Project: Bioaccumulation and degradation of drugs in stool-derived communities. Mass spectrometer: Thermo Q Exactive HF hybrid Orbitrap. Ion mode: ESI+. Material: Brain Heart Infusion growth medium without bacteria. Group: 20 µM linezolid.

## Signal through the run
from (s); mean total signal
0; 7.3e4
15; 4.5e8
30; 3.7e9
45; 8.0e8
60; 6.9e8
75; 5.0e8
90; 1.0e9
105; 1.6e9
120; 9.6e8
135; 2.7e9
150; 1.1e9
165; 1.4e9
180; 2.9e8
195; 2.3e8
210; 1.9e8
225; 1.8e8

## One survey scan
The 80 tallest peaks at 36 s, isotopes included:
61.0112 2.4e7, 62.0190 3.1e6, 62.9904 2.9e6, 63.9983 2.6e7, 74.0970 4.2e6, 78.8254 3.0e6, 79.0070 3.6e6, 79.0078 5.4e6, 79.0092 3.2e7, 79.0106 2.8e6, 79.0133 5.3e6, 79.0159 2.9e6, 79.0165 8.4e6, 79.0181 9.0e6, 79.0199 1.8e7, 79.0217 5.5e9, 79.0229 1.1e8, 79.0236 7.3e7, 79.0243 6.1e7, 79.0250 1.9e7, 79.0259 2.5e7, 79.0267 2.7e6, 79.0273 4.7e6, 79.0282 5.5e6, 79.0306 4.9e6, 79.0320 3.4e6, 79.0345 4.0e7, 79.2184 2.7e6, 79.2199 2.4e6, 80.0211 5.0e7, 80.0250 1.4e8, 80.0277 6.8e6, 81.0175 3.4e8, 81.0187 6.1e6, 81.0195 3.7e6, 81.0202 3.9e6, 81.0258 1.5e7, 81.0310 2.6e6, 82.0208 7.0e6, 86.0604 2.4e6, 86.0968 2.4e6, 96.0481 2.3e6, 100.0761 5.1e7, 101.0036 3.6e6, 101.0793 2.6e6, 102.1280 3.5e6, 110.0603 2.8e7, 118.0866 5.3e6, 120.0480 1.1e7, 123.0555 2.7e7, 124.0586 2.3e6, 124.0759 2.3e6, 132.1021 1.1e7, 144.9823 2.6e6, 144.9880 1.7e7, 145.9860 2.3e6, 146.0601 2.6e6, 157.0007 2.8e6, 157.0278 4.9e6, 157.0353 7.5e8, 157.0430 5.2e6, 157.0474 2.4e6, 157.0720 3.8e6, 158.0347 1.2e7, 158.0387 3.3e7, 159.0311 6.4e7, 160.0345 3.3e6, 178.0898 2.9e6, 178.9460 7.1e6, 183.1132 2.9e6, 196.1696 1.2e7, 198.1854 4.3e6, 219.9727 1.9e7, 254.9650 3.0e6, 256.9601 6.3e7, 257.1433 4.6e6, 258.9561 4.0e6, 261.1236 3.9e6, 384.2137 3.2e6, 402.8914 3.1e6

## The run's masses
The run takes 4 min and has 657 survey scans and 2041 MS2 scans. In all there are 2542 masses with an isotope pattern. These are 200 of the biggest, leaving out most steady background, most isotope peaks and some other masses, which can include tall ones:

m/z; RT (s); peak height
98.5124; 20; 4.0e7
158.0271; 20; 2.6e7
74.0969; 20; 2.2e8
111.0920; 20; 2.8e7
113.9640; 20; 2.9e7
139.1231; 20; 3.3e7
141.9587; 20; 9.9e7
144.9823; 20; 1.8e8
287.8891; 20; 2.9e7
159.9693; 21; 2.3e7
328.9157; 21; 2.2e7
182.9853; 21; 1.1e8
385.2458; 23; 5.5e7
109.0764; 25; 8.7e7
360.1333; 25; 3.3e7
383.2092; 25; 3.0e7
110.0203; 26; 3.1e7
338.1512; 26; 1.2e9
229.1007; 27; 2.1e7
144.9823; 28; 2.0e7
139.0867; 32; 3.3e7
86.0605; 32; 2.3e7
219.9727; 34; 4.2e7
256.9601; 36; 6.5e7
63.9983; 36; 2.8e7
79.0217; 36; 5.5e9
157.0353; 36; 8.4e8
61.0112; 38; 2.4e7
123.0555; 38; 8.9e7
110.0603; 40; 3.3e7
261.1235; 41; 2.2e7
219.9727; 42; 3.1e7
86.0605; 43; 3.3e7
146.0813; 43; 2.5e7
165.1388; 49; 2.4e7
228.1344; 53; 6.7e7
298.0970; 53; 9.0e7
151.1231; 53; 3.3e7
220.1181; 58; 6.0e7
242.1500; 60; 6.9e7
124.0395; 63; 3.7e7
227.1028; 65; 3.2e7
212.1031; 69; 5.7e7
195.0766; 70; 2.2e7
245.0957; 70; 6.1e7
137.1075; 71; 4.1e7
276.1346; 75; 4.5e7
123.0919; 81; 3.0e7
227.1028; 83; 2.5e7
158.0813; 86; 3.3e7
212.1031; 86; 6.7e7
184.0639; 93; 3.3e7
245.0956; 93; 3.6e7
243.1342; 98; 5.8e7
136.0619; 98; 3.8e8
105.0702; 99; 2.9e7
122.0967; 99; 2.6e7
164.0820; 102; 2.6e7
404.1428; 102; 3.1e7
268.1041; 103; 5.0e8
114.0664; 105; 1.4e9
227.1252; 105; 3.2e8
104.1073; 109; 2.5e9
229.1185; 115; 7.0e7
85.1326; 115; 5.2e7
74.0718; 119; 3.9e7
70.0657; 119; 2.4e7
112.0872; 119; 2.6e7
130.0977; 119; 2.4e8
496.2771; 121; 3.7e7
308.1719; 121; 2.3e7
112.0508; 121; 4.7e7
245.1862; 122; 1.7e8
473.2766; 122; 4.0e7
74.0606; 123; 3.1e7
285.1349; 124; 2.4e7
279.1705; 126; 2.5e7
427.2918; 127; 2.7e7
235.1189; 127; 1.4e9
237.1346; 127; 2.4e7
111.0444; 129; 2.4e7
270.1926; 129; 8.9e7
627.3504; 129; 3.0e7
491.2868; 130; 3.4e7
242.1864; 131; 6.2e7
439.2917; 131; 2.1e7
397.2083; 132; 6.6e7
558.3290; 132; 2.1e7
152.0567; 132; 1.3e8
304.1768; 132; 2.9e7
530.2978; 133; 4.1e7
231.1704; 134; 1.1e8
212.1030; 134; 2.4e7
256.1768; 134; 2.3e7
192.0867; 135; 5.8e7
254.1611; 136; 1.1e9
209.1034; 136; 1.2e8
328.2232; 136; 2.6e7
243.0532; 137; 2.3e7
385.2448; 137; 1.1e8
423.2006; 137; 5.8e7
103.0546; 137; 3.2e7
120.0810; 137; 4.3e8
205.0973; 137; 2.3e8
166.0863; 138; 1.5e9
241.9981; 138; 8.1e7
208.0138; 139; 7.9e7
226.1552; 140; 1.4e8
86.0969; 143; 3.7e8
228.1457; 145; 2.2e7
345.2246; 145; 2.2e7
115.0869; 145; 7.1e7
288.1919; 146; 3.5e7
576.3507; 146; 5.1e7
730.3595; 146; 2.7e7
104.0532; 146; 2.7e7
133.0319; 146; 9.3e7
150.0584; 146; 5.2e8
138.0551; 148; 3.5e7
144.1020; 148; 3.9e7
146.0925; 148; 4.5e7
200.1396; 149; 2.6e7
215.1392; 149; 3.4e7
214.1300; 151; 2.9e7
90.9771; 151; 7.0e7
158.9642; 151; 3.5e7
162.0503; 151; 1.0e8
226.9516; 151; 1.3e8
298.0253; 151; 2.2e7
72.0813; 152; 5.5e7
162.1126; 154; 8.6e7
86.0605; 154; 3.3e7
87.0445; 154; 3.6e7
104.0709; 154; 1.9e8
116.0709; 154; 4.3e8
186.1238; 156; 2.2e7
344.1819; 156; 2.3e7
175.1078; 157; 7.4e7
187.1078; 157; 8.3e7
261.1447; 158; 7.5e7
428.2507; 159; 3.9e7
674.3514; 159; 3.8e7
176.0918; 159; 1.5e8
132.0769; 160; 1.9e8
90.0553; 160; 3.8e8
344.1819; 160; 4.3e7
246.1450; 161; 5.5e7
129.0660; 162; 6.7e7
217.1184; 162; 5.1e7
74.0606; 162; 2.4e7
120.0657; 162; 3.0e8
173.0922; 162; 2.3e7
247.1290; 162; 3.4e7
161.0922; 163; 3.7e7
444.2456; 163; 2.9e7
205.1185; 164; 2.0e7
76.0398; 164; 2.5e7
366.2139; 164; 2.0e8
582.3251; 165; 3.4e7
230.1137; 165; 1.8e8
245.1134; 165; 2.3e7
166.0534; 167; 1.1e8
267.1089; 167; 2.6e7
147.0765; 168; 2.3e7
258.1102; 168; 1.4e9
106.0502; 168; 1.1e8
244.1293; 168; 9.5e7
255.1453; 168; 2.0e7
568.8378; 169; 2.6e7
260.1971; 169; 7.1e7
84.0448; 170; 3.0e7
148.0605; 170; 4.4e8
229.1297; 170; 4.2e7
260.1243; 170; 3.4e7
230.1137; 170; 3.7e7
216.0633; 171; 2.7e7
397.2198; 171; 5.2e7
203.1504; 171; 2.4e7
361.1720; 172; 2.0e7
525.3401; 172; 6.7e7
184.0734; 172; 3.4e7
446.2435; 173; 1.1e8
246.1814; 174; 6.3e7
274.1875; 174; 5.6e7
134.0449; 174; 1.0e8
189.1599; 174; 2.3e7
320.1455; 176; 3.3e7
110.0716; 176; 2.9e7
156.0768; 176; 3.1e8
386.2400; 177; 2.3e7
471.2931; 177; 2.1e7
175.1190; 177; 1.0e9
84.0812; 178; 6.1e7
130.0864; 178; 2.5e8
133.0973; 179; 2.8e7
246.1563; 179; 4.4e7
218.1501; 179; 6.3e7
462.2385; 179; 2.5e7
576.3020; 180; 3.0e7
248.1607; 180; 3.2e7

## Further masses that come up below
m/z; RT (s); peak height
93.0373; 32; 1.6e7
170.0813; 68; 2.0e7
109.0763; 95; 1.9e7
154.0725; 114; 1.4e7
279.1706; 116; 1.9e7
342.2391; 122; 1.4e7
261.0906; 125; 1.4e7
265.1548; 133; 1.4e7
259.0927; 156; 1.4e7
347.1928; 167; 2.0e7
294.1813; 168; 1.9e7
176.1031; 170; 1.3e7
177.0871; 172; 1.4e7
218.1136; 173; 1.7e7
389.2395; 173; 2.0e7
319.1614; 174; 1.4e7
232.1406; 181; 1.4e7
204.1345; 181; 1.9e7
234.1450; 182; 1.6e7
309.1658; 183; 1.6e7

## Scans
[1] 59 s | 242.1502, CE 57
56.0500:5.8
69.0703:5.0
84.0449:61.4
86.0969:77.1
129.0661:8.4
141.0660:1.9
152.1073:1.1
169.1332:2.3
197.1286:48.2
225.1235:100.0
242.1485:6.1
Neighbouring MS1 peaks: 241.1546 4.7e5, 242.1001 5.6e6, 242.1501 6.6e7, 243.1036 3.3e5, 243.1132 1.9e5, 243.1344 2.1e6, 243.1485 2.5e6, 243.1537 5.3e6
[M+H]+ of C11H19N3O3; a weak lead is CC(C)CC1NC(=O)C(CCC(N)=O)NC1=O or something close to it. Likely class: Carboxylic acids and derivatives.
Assigned peaks: 56.0500 = C3H6N+; 69.0703 = C5H9+; 84.0449 = C4H6NO+; 86.0969 = C5H12N+; 129.0661 = C5H9N2O2+; 197.1286 = C10H17N2O2+ loss of CH3NO; 225.1235 = C11H17N2O3+ loss of NH3; 242.1485 = precursor

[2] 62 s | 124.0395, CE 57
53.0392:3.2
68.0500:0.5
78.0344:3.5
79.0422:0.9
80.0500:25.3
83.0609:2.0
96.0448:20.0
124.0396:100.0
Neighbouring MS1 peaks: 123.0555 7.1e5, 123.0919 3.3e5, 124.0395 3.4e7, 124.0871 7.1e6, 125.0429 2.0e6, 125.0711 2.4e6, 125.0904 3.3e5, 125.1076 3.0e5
Putatively nicotinic acid (C6H5NO2, [M+H]+): O=C(O)c1cccnc1 Alternative with the same formula: Isonicotinic acid (O=C(O)c1ccncc1). Class: Organoheterocyclic compounds / Pyridines and derivatives.
Assigned peaks: 53.0392 = C4H5+ loss of C2HNO2; 68.0500 = C4H6N+ loss of C2O2; 78.0344 = C5H4N+ loss of CH2O2; 80.0500 = C5H6N+ loss of CO2; 96.0448 = C5H6NO+ loss of CO; 124.0396 = precursor

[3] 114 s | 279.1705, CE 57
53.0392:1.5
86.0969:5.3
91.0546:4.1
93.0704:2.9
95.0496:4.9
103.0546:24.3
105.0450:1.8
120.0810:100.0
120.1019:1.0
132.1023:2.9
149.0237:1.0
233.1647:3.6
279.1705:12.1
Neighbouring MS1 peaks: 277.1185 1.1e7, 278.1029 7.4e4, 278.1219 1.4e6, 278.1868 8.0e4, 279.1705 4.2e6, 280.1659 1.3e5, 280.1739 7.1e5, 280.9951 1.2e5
[M+H]+ of C15H22N2O3; a weak lead is 2-[[(2S)-2-amino-3-phenylpropanoyl]amino]hexanoic acid, CCCCC(NC(=O)C(N)Cc1ccccc1)C(=O)O or something close to it. Likely class: Carboxylic acids and derivatives.
Assigned peaks: 86.0969 = C5H12N+; 91.0546 = C7H7+; 95.0496 = C6H7O+; 103.0546 = C8H7+; 120.0810 = C8H10N+; 279.1705 = precursor

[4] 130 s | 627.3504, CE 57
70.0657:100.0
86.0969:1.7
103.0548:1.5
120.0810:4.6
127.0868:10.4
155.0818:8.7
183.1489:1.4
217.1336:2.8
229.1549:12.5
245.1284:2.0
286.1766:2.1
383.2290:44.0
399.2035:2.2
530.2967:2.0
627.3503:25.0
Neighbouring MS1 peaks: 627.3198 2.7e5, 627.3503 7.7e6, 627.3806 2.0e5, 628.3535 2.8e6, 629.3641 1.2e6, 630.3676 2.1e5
Likely Isoleucine, L-prolyl-phenylalanyl-prolylglycyl-prolyl-, CCC(C)C(NC(=O)C1CCCN1C(=O)CNC(=O)C1CCCN1C(=O)C(Cc1ccccc1)NC(=O)C1CCCN1)C(=O)O or a close isomer (C32H46N6O7, [M+H]+). Likely class: Polypeptides.
Assigned peaks: 70.0657 = C4H8N+; 120.0810 = C8H10N+; 127.0868 = C6H11N2O+; 155.0818 = C7H11N2O2+; 229.1549 = C11H21N2O3+; 383.2290 = C18H31N4O5+; 627.3503 = precursor

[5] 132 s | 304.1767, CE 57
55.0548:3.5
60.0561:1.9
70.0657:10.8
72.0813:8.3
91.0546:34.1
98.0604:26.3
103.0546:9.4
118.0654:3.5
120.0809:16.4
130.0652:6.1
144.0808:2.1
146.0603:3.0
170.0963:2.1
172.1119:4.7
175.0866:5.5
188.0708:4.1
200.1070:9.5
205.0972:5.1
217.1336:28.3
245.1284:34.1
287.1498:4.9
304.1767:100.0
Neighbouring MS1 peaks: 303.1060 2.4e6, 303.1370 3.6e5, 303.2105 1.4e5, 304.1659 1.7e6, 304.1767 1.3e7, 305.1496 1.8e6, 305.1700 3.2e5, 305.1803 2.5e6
Likely N=C(N)NCCCC1NC(=O)C(Cc2ccccc2)NC1=O or a close isomer (C15H21N5O2, [M+H]+). Likely class: Carboxylic acids and derivatives.
Assigned peaks: 55.0548 = C4H7+; 70.0657 = C4H8N+; 72.0813 = C4H10N+; 91.0546 = C7H7+; 98.0604 = C5H8NO+; 103.0546 = C8H7+; 118.0654 = C8H8N+; 120.0809 = C8H10N+; 130.0652 = C9H8N+; 144.0808 = C10H10N+; 146.0603 = C9H8NO+; 170.0963 = C12H12N+; 172.1119 = C12H14N+; 175.0866 = C10H11N2O+; 188.0708 = C11H10NO2+; 200.1070 = C13H14NO+; 205.0972 = C11H13N2O2+ loss of C4H9N3; 217.1336 = C13H17N2O+ loss of C2H5N3O; 245.1284 = C14H17N2O2+ loss of CH5N3; 304.1767 = precursor

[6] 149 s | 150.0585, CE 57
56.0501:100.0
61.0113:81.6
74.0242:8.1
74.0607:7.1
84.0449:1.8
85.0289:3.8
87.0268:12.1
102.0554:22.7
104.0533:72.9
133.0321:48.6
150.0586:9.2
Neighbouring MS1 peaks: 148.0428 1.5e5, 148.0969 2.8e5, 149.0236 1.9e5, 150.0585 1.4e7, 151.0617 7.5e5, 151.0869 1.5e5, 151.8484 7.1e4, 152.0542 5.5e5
Neutral formula C5H11NO2S ([M+H]+); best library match Methionine, SMILES CSCCC(N)C(=O)O. Belongs to Carboxylic acids and derivatives.
Assigned peaks: 56.0501 = C3H6N+ loss of C2H6O2S; 61.0113 = C2H5S+ loss of C3H7NO2; 74.0242 = C2H4NO2+ loss of C3H8S; 74.0607 = C3H8NO+ loss of C2H4OS; 84.0449 = C4H6NO+; 85.0289 = C4H5O2+; 87.0268 = C4H7S+ loss of CH5NO2; 102.0554 = C4H8NO2+ loss of CH4S; 104.0533 = C4H10NS+ loss of CH2O2; 133.0321 = C5H9O2S+ loss of NH3; 150.0586 = precursor

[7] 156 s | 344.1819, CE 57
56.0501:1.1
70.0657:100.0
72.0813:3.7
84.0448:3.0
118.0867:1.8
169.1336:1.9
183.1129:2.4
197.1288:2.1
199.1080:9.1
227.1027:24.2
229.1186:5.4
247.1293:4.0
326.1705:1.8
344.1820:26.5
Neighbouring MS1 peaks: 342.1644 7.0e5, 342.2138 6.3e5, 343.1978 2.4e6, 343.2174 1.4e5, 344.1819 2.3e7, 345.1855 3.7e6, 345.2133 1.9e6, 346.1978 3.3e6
Likely Pro-Glu-Val, CC(C)C(NC(=O)C(CCC(=O)O)NC(=O)C1CCCN1)C(=O)O or a close isomer (C15H25N3O6, [M+H]+). Likely class: Carboxylic acids and derivatives.
Assigned peaks: 70.0657 = C4H8N+; 199.1080 = C9H15N2O3+; 227.1027 = C10H15N2O4+; 229.1186 = C10H17N2O4+; 344.1820 = precursor

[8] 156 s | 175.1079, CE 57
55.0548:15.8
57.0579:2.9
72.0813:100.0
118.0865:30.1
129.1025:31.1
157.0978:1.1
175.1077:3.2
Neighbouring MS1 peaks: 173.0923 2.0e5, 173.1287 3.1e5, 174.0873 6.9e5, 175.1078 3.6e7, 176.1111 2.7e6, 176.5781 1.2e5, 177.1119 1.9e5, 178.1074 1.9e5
[M+H]+, C7H14N2O3, C(O)(CN)=NC(C(=O)O)C(C)C, Gly-Val [level 2]. Class: Carboxylic acids and derivatives.
Assigned peaks: 55.0548 = C4H7+; 72.0813 = C4H10N+ valine immonium; 118.0865 = C5H12NO2+ loss of C2H3NO; 129.1025 = C6H13N2O+ loss of CH2O2; 175.1077 = precursor

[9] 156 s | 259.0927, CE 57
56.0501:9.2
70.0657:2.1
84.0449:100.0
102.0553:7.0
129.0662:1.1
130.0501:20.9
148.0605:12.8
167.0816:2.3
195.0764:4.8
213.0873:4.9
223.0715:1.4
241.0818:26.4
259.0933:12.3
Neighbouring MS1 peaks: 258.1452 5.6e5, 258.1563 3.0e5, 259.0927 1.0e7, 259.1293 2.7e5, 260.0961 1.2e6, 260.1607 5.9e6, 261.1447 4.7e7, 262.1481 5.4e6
[M+H-H2O]+ of C10H16N2O7; a weak lead is Glu-glu, NC(CCC(=O)O)C(=O)NC(CCC(=O)O)C(=O)O or something close to it. Likely class: Carboxylic acids and derivatives.
Assigned peaks: 56.0501 = C3H6N+; 84.0449 = C4H6NO+; 102.0553 = C4H8NO2+; 130.0501 = C5H8NO3+; 148.0605 = C5H10NO4+; 195.0764 = C9H11N2O3+ loss of CH2O2 + H2O; 213.0873 = C9H13N2O4+ loss of CH2O2; 241.0818 = C10H13N2O5+ loss of H2O; 259.0933 = precursor

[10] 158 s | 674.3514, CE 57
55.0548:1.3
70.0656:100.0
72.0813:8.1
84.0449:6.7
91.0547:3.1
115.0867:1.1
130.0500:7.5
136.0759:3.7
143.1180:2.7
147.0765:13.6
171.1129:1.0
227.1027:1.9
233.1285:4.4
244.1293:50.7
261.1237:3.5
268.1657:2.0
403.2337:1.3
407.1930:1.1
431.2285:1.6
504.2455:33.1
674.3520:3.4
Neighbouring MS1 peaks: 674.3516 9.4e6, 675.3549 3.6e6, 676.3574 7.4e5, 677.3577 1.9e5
[M+H]+ of C32H47N7O9; a weak lead is CC(N)C(=O)NC(C(=O)N1CCCC1C(=O)NC(Cc1ccc(O)cc1)C(=O)N1CCCC1C(=O)NC(CCC(N)=O)C(=O)O)C(C)C or something close to it. Likely class: Carboxylic acids and derivatives.
Assigned peaks: 70.0656 = C4H8N+; 72.0813 = C4H10N+; 84.0449 = C4H6NO+; 130.0500 = C5H8NO3+; 147.0765 = C5H11N2O3+; 233.1285 = C13H17N2O2+; 244.1293 = C10H18N3O4+; 504.2455 = C24H34N5O7+; 674.3520 = precursor

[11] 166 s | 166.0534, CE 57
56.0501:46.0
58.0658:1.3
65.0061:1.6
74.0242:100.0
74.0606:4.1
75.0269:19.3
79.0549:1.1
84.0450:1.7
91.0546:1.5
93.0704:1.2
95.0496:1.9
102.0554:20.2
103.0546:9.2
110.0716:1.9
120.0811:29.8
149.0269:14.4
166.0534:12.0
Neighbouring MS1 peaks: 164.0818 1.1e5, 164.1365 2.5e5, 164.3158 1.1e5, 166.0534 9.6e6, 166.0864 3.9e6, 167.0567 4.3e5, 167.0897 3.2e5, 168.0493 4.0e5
C5H11NO3S, seen as [M+H]+. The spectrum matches Methionine sulfoxide, CS(=O)CCC(N)C(=O)O (MSI level 2). Belongs to Organic acids and derivatives / Carboxylic acids and derivatives.
Assigned peaks: 56.0501 = C3H6N+; 74.0242 = C2H4NO2+ loss of C3H8OS; 74.0606 = C3H8NO+ loss of C2H4O2S; 84.0450 = C4H6NO+; 102.0554 = C4H8NO2+ (piece *CCC(N)C(=O)O); 149.0269 = C5H9O3S+ loss of NH3; 166.0534 = precursor

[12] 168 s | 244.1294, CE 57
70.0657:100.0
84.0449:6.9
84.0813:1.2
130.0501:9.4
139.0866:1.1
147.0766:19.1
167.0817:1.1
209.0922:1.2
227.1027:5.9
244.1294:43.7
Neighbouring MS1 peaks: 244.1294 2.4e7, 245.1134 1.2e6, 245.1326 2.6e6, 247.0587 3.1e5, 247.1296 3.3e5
Likely Pro-Gln, NC(=O)CCC(NC(=O)C1CCCN1)C(=O)O or a close isomer (C10H17N3O4, [M+H]+). Likely class: Carboxylic acids and derivatives.
Assigned peaks: 70.0657 = C4H8N+; 84.0449 = C4H6NO+; 130.0501 = C5H8NO3+; 147.0766 = C5H11N2O3+ loss of C5H7NO; 227.1027 = C10H15N2O4+ loss of NH3; 244.1294 = precursor

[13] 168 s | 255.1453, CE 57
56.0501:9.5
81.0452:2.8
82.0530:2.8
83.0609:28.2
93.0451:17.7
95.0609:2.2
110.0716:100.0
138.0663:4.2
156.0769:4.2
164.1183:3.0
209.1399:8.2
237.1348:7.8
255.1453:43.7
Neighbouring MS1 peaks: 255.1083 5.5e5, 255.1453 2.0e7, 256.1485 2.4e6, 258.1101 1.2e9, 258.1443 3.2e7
Level 3: C11H18N4O3 | [M+H]+ | histidyl-dl-valine or isomer | O=C(NC(C(=O)O)C(C)C)C(N)Cc1c[nH]cn1. (Organic acids and derivatives > Carboxylic acids and derivatives).
Assigned peaks: 83.0609 = C4H7N2+; 93.0451 = C5H5N2+; 95.0609 = C5H7N2+; 110.0716 = C5H8N3+; 138.0663 = C6H8N3O+; 156.0769 = C6H10N3O2+ loss of C5H9NO; 164.1183 = C9H14N3+ loss of C2H5NO3; 209.1399 = C10H17N4O+ loss of CH2O2; 237.1348 = C11H17N4O2+ loss of H2O; 255.1453 = precursor

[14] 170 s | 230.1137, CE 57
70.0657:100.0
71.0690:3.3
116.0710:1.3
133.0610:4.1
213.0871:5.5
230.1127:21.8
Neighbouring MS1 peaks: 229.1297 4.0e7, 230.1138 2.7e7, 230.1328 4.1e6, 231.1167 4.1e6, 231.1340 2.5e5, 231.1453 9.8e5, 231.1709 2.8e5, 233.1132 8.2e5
[M+H]+ of C9H15N3O4; a weak lead is prolylasparagine, NC(=O)CC(NC(=O)C1CCCN1)C(=O)O or something close to it. Likely class: Peptidomimetics.
Assigned peaks: 70.0657 = C4H8N+; 133.0610 = C4H9N2O3+ loss of C5H7NO; 213.0871 = C9H13N2O4+ loss of NH3; 230.1127 = precursor

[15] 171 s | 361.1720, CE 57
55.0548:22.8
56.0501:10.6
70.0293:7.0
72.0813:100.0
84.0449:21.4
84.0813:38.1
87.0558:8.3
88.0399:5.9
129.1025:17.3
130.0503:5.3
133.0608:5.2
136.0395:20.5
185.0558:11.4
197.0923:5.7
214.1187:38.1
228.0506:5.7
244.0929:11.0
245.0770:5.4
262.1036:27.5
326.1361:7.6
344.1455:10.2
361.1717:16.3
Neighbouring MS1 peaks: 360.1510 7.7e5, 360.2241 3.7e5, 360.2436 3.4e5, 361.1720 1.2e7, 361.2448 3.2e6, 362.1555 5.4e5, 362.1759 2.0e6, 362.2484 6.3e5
[M+H]+ of C14H24N4O7; a weak lead is Val-Asn-Glu, CC(C)C(N)C(=O)NC(CC(N)=O)C(=O)NC(CCC(=O)O)C(=O)O or something close to it.
Assigned peaks: 55.0548 = C4H7+; 56.0501 = C3H6N+; 70.0293 = C3H4NO+; 72.0813 = C4H10N+; 84.0449 = C4H6NO+; 84.0813 = C5H10N+; 87.0558 = C3H7N2O+; 88.0399 = C3H6NO2+; 129.1025 = C6H13N2O+; 130.0503 = C5H8NO3+; 133.0608 = C4H9N2O3+; 136.0395 = C7H6NO2+; 185.0558 = C7H9N2O4+; 197.0923 = C9H13N2O3+; 214.1187 = C9H16N3O3+; 228.0506 = C9H10NO6+; 244.0929 = C9H14N3O5+; 245.0770 = C9H13N2O6+; 262.1036 = C9H16N3O6+ loss of C5H9NO; 326.1361 = C14H20N3O6+ loss of H2O + NH3; 344.1455 = C14H22N3O7+ loss of NH3; 361.1717 = precursor

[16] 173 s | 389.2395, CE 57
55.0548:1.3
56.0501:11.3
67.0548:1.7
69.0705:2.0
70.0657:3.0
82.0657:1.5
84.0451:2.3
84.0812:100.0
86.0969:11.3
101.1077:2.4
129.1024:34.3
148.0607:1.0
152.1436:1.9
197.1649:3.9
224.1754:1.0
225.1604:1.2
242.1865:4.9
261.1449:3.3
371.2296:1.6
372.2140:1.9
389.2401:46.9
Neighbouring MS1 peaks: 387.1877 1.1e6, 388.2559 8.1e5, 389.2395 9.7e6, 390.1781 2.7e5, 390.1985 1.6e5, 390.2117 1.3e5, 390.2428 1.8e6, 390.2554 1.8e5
[M+H]+ of C17H32N4O6; a weak lead is Lys-Ile-Glu, CCC(C)C(NC(=O)C(N)CCCCN)C(=O)NC(CCC(=O)O)C(=O)O or something close to it. Likely class: Polypeptides.
Possible structures for C17H32N4O6 [M+H]+ (probability): Lys-Ile-Glu, CCC(C)C(NC(=O)C(N)CCCCN)C(=O)NC(CCC(=O)O)C(=O)O 0.30; Lys-Leu-Glu, CC(C)CC(NC(=O)C(N)CCCCN)C(=O)NC(CCC(=O)O)C(=O)O 0.11; not listed 0.59
Assigned peaks: 56.0501 = C3H6N+; 84.0812 = C5H10N+; 86.0969 = C5H12N+; 129.1024 = C6H13N2O+; 242.1865 = C12H24N3O2+; 389.2401 = precursor

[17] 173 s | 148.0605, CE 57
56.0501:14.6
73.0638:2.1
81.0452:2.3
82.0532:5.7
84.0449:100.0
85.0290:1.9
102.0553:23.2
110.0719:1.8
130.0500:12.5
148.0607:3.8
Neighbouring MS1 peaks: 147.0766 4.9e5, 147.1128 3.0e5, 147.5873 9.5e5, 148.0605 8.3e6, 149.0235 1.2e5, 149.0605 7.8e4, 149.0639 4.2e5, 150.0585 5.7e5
Level 2: glutamic acid | C5H9NO4 | [M+H]+ | NC(CCC(=O)O)C(=O)O. Belongs to Carboxylic acids and derivatives.
Assigned peaks: 56.0501 = C3H6N+ loss of C2H4O4; 84.0449 = C4H6NO+ loss of CH2O2 + H2O; 85.0290 = C4H5O2+ loss of CH5NO2; 102.0553 = C4H8NO2+ loss of CH2O2; 130.0500 = C5H8NO3+ loss of H2O; 148.0607 = precursor

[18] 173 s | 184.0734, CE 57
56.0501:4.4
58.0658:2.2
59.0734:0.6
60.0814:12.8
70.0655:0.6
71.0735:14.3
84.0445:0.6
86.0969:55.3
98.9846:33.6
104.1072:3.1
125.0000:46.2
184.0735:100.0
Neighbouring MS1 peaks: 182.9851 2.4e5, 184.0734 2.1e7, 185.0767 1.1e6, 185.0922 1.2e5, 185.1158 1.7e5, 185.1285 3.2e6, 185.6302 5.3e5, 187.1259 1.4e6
Putatively Phosphocholine (C5H15NO4P, [M]+): C[N+](C)(C)CCOP(=O)(O)O. Class: Organic nitrogen compounds / Organonitrogen compounds.
Assigned peaks: 56.0501 = C3H6N+; 58.0658 = C3H8N+ dimethyliminium; 60.0814 = C3H10N+ protonated trimethylamine; 86.0969 = C5H12N+ loss of H3PO4; 98.9846 = H4O4P+ loss of C5H11N; 104.1072 = C5H14NO+ choline; 125.0000 = C2H6O4P+ loss of C3H9N; 184.0735 = precursor

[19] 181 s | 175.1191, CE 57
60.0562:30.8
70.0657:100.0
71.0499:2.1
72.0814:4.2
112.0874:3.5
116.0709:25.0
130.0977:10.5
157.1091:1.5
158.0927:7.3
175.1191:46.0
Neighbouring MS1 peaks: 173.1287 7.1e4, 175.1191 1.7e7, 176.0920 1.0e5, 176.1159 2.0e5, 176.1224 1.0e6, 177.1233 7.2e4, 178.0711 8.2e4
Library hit: Arginine; C6H14N4O2; [M+H]+; C(CNC(=N)N)CC(N)C(=O)O. Class: Organic acids and derivatives / Carboxylic acids and derivatives.
Assigned peaks: 70.0657 = C4H8N+; 71.0499 = C4H7O+; 72.0814 = C4H10N+; 112.0874 = C5H10N3+ loss of CH5NO2; 116.0709 = C5H10NO2+ (piece *CCCC(N)C(=O)O); 130.0977 = C5H12N3O+ loss of CH3NO; 158.0927 = C6H12N3O2+ loss of NH3; 175.1191 = precursor

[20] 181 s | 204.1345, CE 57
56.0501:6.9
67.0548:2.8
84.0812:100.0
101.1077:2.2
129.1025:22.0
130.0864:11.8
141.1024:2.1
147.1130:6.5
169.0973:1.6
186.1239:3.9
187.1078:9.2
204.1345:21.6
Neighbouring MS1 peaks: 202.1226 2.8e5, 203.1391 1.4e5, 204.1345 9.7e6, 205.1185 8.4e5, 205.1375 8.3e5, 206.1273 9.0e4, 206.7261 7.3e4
[M+H]+ of C8H17N3O3; a weak lead is GK dipeptide, NCCCCC(NC(=O)CN)C(=O)O or something close to it. Likely class: Carboxylic acids and derivatives.
Assigned peaks: 56.0501 = C3H6N+; 84.0812 = C5H10N+; 129.1025 = C6H13N2O+ loss of C2H5NO2; 130.0864 = C6H12NO2+ loss of C2H6N2O; 147.1130 = C6H15N2O2+ loss of C2H3NO; 187.1078 = C8H15N2O3+ loss of NH3; 204.1345 = precursor

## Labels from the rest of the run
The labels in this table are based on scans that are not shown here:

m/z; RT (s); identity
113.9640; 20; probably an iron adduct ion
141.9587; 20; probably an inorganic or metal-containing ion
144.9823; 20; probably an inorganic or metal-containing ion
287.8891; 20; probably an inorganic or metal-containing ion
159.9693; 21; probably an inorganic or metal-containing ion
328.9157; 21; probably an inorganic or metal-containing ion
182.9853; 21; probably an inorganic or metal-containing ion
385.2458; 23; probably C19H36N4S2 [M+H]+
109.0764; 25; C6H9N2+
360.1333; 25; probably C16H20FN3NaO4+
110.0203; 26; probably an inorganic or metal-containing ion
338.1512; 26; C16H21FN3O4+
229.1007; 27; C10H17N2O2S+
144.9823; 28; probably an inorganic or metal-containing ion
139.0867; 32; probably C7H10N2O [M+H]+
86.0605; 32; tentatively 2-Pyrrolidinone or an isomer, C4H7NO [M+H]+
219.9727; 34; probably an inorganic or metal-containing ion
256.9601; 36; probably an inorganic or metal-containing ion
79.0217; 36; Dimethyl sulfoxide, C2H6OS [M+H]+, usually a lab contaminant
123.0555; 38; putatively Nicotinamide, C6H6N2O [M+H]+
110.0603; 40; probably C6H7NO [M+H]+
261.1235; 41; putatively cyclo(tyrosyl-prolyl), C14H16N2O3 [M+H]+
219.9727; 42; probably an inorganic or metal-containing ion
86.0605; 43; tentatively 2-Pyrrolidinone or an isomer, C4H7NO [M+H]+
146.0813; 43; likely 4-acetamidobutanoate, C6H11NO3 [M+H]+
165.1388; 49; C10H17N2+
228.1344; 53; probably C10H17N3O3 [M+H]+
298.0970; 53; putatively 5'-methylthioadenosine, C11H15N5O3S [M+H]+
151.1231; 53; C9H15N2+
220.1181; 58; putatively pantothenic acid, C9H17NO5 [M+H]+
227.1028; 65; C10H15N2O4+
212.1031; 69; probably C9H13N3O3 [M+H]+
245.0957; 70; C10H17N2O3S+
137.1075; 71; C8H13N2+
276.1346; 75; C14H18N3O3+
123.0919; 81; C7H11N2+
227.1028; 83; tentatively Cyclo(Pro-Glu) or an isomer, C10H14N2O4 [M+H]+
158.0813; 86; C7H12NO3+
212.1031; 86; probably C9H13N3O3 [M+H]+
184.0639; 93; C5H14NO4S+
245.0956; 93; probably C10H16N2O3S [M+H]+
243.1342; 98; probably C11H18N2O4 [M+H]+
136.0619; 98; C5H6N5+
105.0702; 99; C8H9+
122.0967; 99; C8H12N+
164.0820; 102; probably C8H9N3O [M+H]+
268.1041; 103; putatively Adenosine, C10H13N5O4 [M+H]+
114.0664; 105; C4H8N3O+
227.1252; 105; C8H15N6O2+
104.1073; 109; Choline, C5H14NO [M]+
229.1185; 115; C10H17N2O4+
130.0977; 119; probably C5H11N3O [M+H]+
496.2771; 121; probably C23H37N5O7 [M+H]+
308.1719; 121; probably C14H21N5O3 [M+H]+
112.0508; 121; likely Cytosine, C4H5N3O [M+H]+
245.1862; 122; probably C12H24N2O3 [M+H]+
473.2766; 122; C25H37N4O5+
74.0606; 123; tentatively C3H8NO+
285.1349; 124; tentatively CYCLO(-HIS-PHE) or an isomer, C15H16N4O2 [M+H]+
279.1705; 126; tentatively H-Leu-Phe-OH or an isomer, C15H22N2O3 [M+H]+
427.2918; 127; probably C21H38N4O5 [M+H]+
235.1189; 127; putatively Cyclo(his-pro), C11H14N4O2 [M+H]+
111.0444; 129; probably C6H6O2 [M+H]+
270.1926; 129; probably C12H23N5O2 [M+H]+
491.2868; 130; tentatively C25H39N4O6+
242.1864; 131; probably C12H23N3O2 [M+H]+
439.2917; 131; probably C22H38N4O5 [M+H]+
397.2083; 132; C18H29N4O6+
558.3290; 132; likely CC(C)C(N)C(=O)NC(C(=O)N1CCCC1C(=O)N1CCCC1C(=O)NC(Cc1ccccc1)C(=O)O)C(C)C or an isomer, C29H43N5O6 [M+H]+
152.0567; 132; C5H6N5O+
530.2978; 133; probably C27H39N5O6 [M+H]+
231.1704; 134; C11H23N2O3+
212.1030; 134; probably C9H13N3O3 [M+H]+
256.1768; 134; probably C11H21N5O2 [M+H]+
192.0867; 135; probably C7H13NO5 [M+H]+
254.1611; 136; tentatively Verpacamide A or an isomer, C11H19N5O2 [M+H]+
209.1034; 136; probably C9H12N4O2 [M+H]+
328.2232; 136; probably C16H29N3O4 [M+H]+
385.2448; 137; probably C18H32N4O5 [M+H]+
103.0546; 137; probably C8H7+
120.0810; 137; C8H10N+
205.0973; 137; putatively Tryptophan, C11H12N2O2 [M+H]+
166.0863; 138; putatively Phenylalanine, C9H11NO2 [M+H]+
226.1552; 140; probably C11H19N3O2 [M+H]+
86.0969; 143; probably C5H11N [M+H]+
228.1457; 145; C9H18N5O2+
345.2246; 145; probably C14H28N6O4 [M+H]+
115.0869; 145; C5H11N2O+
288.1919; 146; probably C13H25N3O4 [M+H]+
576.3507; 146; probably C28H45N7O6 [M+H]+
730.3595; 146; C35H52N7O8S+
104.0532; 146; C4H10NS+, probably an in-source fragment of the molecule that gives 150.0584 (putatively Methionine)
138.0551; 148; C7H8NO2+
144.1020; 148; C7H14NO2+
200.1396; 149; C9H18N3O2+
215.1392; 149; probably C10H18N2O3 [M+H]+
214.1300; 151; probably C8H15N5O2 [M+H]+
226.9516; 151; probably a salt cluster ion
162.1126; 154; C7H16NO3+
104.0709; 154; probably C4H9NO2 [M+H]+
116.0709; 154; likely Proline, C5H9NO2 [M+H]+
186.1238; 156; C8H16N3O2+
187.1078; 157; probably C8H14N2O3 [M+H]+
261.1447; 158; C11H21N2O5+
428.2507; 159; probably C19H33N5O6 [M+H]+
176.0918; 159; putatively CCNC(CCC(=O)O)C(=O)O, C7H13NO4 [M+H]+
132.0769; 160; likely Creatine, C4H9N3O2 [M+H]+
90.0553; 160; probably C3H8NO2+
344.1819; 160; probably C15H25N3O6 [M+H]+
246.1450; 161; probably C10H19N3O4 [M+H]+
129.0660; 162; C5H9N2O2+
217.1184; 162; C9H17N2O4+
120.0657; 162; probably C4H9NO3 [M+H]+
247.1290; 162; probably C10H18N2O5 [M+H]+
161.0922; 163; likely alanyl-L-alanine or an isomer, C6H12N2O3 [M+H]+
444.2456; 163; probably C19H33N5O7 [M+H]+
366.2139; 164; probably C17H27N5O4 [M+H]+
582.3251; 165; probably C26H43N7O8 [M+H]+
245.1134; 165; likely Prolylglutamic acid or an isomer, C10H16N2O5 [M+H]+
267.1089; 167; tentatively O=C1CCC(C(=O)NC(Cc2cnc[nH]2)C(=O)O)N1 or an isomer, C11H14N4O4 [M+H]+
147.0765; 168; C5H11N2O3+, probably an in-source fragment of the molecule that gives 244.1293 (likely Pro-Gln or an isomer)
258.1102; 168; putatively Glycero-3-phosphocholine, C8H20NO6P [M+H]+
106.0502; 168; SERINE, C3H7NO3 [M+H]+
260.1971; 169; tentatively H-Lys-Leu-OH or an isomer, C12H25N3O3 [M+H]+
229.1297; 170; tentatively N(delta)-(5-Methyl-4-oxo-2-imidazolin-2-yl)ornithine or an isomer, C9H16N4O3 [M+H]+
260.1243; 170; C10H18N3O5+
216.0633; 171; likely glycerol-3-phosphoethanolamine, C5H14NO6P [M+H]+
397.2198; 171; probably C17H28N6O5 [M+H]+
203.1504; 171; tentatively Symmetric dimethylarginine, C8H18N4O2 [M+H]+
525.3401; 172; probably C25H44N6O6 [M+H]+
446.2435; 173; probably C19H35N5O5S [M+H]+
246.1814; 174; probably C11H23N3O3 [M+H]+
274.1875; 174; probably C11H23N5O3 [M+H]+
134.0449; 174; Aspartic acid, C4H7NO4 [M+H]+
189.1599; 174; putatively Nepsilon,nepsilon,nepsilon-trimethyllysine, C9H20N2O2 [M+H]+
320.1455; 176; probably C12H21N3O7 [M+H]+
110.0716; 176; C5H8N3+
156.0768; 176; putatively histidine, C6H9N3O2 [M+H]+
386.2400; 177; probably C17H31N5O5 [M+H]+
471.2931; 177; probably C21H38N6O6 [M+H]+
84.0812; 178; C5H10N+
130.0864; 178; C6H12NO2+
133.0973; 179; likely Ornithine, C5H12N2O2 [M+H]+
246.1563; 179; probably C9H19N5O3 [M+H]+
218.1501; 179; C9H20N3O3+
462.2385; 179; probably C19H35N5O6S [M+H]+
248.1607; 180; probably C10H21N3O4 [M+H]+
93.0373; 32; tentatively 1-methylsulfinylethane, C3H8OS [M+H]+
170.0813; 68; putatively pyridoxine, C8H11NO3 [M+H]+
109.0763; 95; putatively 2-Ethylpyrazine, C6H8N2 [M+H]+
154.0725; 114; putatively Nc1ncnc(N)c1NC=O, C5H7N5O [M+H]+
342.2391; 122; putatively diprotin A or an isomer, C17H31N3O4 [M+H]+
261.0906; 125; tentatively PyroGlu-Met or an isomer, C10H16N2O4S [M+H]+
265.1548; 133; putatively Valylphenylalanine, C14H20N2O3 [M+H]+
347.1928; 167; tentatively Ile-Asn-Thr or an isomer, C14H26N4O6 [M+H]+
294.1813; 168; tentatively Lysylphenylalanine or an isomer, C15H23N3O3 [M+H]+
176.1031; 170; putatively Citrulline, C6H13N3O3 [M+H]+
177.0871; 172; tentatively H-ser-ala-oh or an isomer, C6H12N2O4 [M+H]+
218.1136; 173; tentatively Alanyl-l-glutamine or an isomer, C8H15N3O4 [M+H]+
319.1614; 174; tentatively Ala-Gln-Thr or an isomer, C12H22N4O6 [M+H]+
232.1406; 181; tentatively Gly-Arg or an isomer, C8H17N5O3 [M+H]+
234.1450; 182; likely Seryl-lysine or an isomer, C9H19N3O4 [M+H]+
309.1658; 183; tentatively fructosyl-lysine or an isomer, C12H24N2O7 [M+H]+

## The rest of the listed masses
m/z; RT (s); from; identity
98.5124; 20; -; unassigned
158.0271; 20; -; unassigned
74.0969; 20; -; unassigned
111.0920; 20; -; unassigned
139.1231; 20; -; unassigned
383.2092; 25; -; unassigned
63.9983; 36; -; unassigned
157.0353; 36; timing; probably [2M+H]+ of the molecule that gives 79.0217 (Dimethyl sulfoxide), usually a lab contaminant
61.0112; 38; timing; probably [M+H-H2O]+ of the molecule that gives 79.0217 (Dimethyl sulfoxide), usually a lab contaminant
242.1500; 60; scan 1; tentatively CC(C)CC1NC(=O)C(CCC(N)=O)NC1=O or an isomer, C11H19N3O3 [M+H]+
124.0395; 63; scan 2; putatively nicotinic acid or an isomer, C6H5NO2 [M+H]+
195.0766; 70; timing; probably [M+H-NH3]+ of the molecule that gives 212.1031 (C9H13N3O3)
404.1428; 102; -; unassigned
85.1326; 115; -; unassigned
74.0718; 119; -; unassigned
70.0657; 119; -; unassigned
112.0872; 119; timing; probably [M+H-H2O]+ of the molecule that gives 130.0977 (C5H11N3O)
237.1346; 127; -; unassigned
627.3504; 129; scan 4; likely Isoleucine, L-prolyl-phenylalanyl-prolylglycyl-prolyl- or an isomer, C32H46N6O7 [M+H]+
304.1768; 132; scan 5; likely N=C(N)NCCCC1NC(=O)C(Cc2ccccc2)NC1=O or an isomer, C15H21N5O2 [M+H]+
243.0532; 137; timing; probably [M+K]+ of the molecule that gives 205.0973 (putatively Tryptophan)
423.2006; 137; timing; probably [M+K]+ of the molecule that gives 385.2448 (C18H32N4O5)
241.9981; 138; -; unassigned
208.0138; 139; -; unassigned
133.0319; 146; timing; probably [M+H-NH3]+ of the molecule that gives 150.0584 (putatively Methionine)
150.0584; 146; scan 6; putatively Methionine, C5H11NO2S [M+H]+
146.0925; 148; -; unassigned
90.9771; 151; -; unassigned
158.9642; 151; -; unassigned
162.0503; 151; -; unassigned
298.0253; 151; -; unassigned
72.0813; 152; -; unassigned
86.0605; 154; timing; probably [M+H-H2O]+ of the molecule that gives 104.0709 (C4H9NO2)
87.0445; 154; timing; probably [M+H-NH3]+ of the molecule that gives 104.0709 (C4H9NO2)
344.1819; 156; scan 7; likely Pro-Glu-Val or an isomer, C15H25N3O6 [M+H]+
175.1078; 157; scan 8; putatively Gly-Val, C7H14N2O3 [M+H]+
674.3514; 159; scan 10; tentatively CC(N)C(=O)NC(C(=O)N1CCCC1C(=O)NC(Cc1ccc(O)cc1)C(=O)N1CCCC1C(=O)NC(CCC(N)=O)C(=O)O)C(C)C or an isomer, C32H47N7O9 [M+H]+
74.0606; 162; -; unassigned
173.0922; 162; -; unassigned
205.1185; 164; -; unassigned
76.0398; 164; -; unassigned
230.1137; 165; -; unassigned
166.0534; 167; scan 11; putatively Methionine sulfoxide, C5H11NO3S [M+H]+
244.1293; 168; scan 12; likely Pro-Gln or an isomer, C10H17N3O4 [M+H]+
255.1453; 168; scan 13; tentatively histidyl-dl-valine or an isomer, C11H18N4O3 [M+H]+
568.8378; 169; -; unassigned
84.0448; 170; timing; probably an in-source fragment of the molecule that gives 148.0605 (putatively glutamic acid)
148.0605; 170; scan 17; putatively glutamic acid, C5H9NO4 [M+H]+
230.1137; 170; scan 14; tentatively prolylasparagine or an isomer, C9H15N3O4 [M+H]+
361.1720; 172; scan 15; tentatively Val-Asn-Glu or an isomer, C14H24N4O7 [M+H]+
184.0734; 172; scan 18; putatively Phosphocholine, C5H15NO4P [M]+
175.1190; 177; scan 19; putatively Arginine, C6H14N4O2 [M+H]+
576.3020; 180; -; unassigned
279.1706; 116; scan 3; tentatively 2-[[(2S)-2-amino-3-phenylpropanoyl]amino]hexanoic acid or an isomer, C15H22N2O3 [M+H]+
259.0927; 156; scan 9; tentatively Glu-glu or an isomer, C10H16N2O7 [M+H-H2O]+
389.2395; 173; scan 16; tentatively Lys-Ile-Glu or an isomer, C17H32N4O6 [M+H]+
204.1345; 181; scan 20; tentatively GK dipeptide or an isomer, C8H17N3O3 [M+H]+

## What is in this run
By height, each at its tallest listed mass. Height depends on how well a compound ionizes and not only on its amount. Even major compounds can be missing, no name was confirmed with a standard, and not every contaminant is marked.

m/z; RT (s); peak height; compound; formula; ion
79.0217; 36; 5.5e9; Dimethyl sulfoxide, usually a lab contaminant; C2H6OS; [M+H]+
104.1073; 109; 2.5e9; Choline; C5H14NO; [M]+
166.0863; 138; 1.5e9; putatively Phenylalanine; C9H11NO2; [M+H]+
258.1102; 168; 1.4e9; putatively Glycero-3-phosphocholine; C8H20NO6P; [M+H]+
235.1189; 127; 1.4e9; putatively Cyclo(his-pro); C11H14N4O2; [M+H]+
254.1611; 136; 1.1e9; tentatively Verpacamide A or an isomer; C11H19N5O2; [M+H]+
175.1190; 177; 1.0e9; putatively Arginine; C6H14N4O2; [M+H]+
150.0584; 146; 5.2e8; putatively Methionine; C5H11NO2S; [M+H]+
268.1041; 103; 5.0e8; putatively Adenosine; C10H13N5O4; [M+H]+
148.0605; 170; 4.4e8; putatively glutamic acid; C5H9NO4; [M+H]+
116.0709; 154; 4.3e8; likely Proline; C5H9NO2; [M+H]+
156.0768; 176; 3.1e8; putatively histidine; C6H9N3O2; [M+H]+
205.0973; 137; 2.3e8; putatively Tryptophan; C11H12N2O2; [M+H]+
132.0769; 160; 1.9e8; likely Creatine; C4H9N3O2; [M+H]+
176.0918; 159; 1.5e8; putatively CCNC(CCC(=O)O)C(=O)O; C7H13NO4; [M+H]+
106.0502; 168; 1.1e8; SERINE; C3H7NO3; [M+H]+
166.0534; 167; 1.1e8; putatively Methionine sulfoxide; C5H11NO3S; [M+H]+
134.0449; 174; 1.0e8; Aspartic acid; C4H7NO4; [M+H]+
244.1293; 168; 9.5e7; likely Pro-Gln or an isomer; C10H17N3O4; [M+H]+
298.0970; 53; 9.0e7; putatively 5'-methylthioadenosine; C11H15N5O3S; [M+H]+
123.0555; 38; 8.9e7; putatively Nicotinamide; C6H6N2O; [M+H]+
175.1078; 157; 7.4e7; putatively Gly-Val; C7H14N2O3; [M+H]+
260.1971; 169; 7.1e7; tentatively H-Lys-Leu-OH or an isomer; C12H25N3O3; [M+H]+
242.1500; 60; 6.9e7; tentatively CC(C)CC1NC(=O)C(CCC(N)=O)NC1=O or an isomer; C11H19N3O3; [M+H]+
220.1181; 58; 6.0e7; putatively pantothenic acid; C9H17NO5; [M+H]+
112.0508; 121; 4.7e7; likely Cytosine; C4H5N3O; [M+H]+
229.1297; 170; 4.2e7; tentatively N(delta)-(5-Methyl-4-oxo-2-imidazolin-2-yl)ornithine or an isomer; C9H16N4O3; [M+H]+
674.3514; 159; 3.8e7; tentatively CC(N)C(=O)NC(C(=O)N1CCCC1C(=O)NC(Cc1ccc(O)cc1)C(=O)N1CCCC1C(=O)NC(CCC(N)=O)C(=O)O)C(C)C or an isomer; C32H47N7O9; [M+H]+
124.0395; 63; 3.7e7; putatively nicotinic acid or an isomer; C6H5NO2; [M+H]+
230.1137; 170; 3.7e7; tentatively prolylasparagine or an isomer; C9H15N3O4; [M+H]+
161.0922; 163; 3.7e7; likely alanyl-L-alanine or an isomer; C6H12N2O3; [M+H]+
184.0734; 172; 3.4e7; putatively Phosphocholine; C5H15NO4P; [M]+
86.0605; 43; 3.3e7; tentatively 2-Pyrrolidinone or an isomer; C4H7NO; [M+H]+
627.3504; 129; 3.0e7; likely Isoleucine, L-prolyl-phenylalanyl-prolylglycyl-prolyl- or an isomer; C32H46N6O7; [M+H]+
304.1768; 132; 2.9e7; likely N=C(N)NCCCC1NC(=O)C(Cc2ccccc2)NC1=O or an isomer; C15H21N5O2; [M+H]+
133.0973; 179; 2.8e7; likely Ornithine; C5H12N2O2; [M+H]+
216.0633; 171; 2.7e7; likely glycerol-3-phosphoethanolamine; C5H14NO6P; [M+H]+
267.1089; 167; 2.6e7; tentatively O=C1CCC(C(=O)NC(Cc2cnc[nH]2)C(=O)O)N1 or an isomer; C11H14N4O4; [M+H]+
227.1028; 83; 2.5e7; tentatively Cyclo(Pro-Glu) or an isomer; C10H14N2O4; [M+H]+
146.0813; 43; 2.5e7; likely 4-acetamidobutanoate; C6H11NO3; [M+H]+
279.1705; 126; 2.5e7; tentatively H-Leu-Phe-OH or an isomer; C15H22N2O3; [M+H]+
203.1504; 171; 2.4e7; tentatively Symmetric dimethylarginine; C8H18N4O2; [M+H]+
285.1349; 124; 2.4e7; tentatively CYCLO(-HIS-PHE) or an isomer; C15H16N4O2; [M+H]+
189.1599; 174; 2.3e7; putatively Nepsilon,nepsilon,nepsilon-trimethyllysine; C9H20N2O2; [M+H]+
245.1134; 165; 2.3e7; likely Prolylglutamic acid or an isomer; C10H16N2O5; [M+H]+
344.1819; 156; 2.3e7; likely Pro-Glu-Val or an isomer; C15H25N3O6; [M+H]+
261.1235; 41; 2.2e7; putatively cyclo(tyrosyl-prolyl); C14H16N2O3; [M+H]+
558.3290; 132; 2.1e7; likely CC(C)C(N)C(=O)NC(C(=O)N1CCCC1C(=O)N1CCCC1C(=O)NC(Cc1ccccc1)C(=O)O)C(C)C or an isomer; C29H43N5O6; [M+H]+
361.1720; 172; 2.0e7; tentatively Val-Asn-Glu or an isomer; C14H24N4O7; [M+H]+
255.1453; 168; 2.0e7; tentatively histidyl-dl-valine or an isomer; C11H18N4O3; [M+H]+
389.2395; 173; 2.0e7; tentatively Lys-Ile-Glu or an isomer; C17H32N4O6; [M+H]+
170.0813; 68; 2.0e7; putatively pyridoxine; C8H11NO3; [M+H]+
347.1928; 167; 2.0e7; tentatively Ile-Asn-Thr or an isomer; C14H26N4O6; [M+H]+
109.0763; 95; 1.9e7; putatively 2-Ethylpyrazine; C6H8N2; [M+H]+
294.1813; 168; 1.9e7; tentatively Lysylphenylalanine or an isomer; C15H23N3O3; [M+H]+
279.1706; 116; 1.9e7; tentatively 2-[[(2S)-2-amino-3-phenylpropanoyl]amino]hexanoic acid or an isomer; C15H22N2O3; [M+H]+
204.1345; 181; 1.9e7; tentatively GK dipeptide or an isomer; C8H17N3O3; [M+H]+
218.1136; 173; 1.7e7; tentatively Alanyl-l-glutamine or an isomer; C8H15N3O4; [M+H]+
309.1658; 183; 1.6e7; tentatively fructosyl-lysine or an isomer; C12H24N2O7; [M+H]+
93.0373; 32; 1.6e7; tentatively 1-methylsulfinylethane; C3H8OS; [M+H]+
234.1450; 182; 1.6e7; likely Seryl-lysine or an isomer; C9H19N3O4; [M+H]+
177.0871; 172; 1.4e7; tentatively H-ser-ala-oh or an isomer; C6H12N2O4; [M+H]+
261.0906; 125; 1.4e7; tentatively PyroGlu-Met or an isomer; C10H16N2O4S; [M+H]+
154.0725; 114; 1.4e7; putatively Nc1ncnc(N)c1NC=O; C5H7N5O; [M+H]+
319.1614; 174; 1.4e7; tentatively Ala-Gln-Thr or an isomer; C12H22N4O6; [M+H]+
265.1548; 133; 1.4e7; putatively Valylphenylalanine; C14H20N2O3; [M+H]+
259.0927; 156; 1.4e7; tentatively Glu-glu or an isomer; C10H16N2O7; [M+H-H2O]+
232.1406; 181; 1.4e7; tentatively Gly-Arg or an isomer; C8H17N5O3; [M+H]+
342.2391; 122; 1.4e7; putatively diprotin A or an isomer; C17H31N3O4; [M+H]+
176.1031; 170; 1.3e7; putatively Citrulline; C6H13N3O3; [M+H]+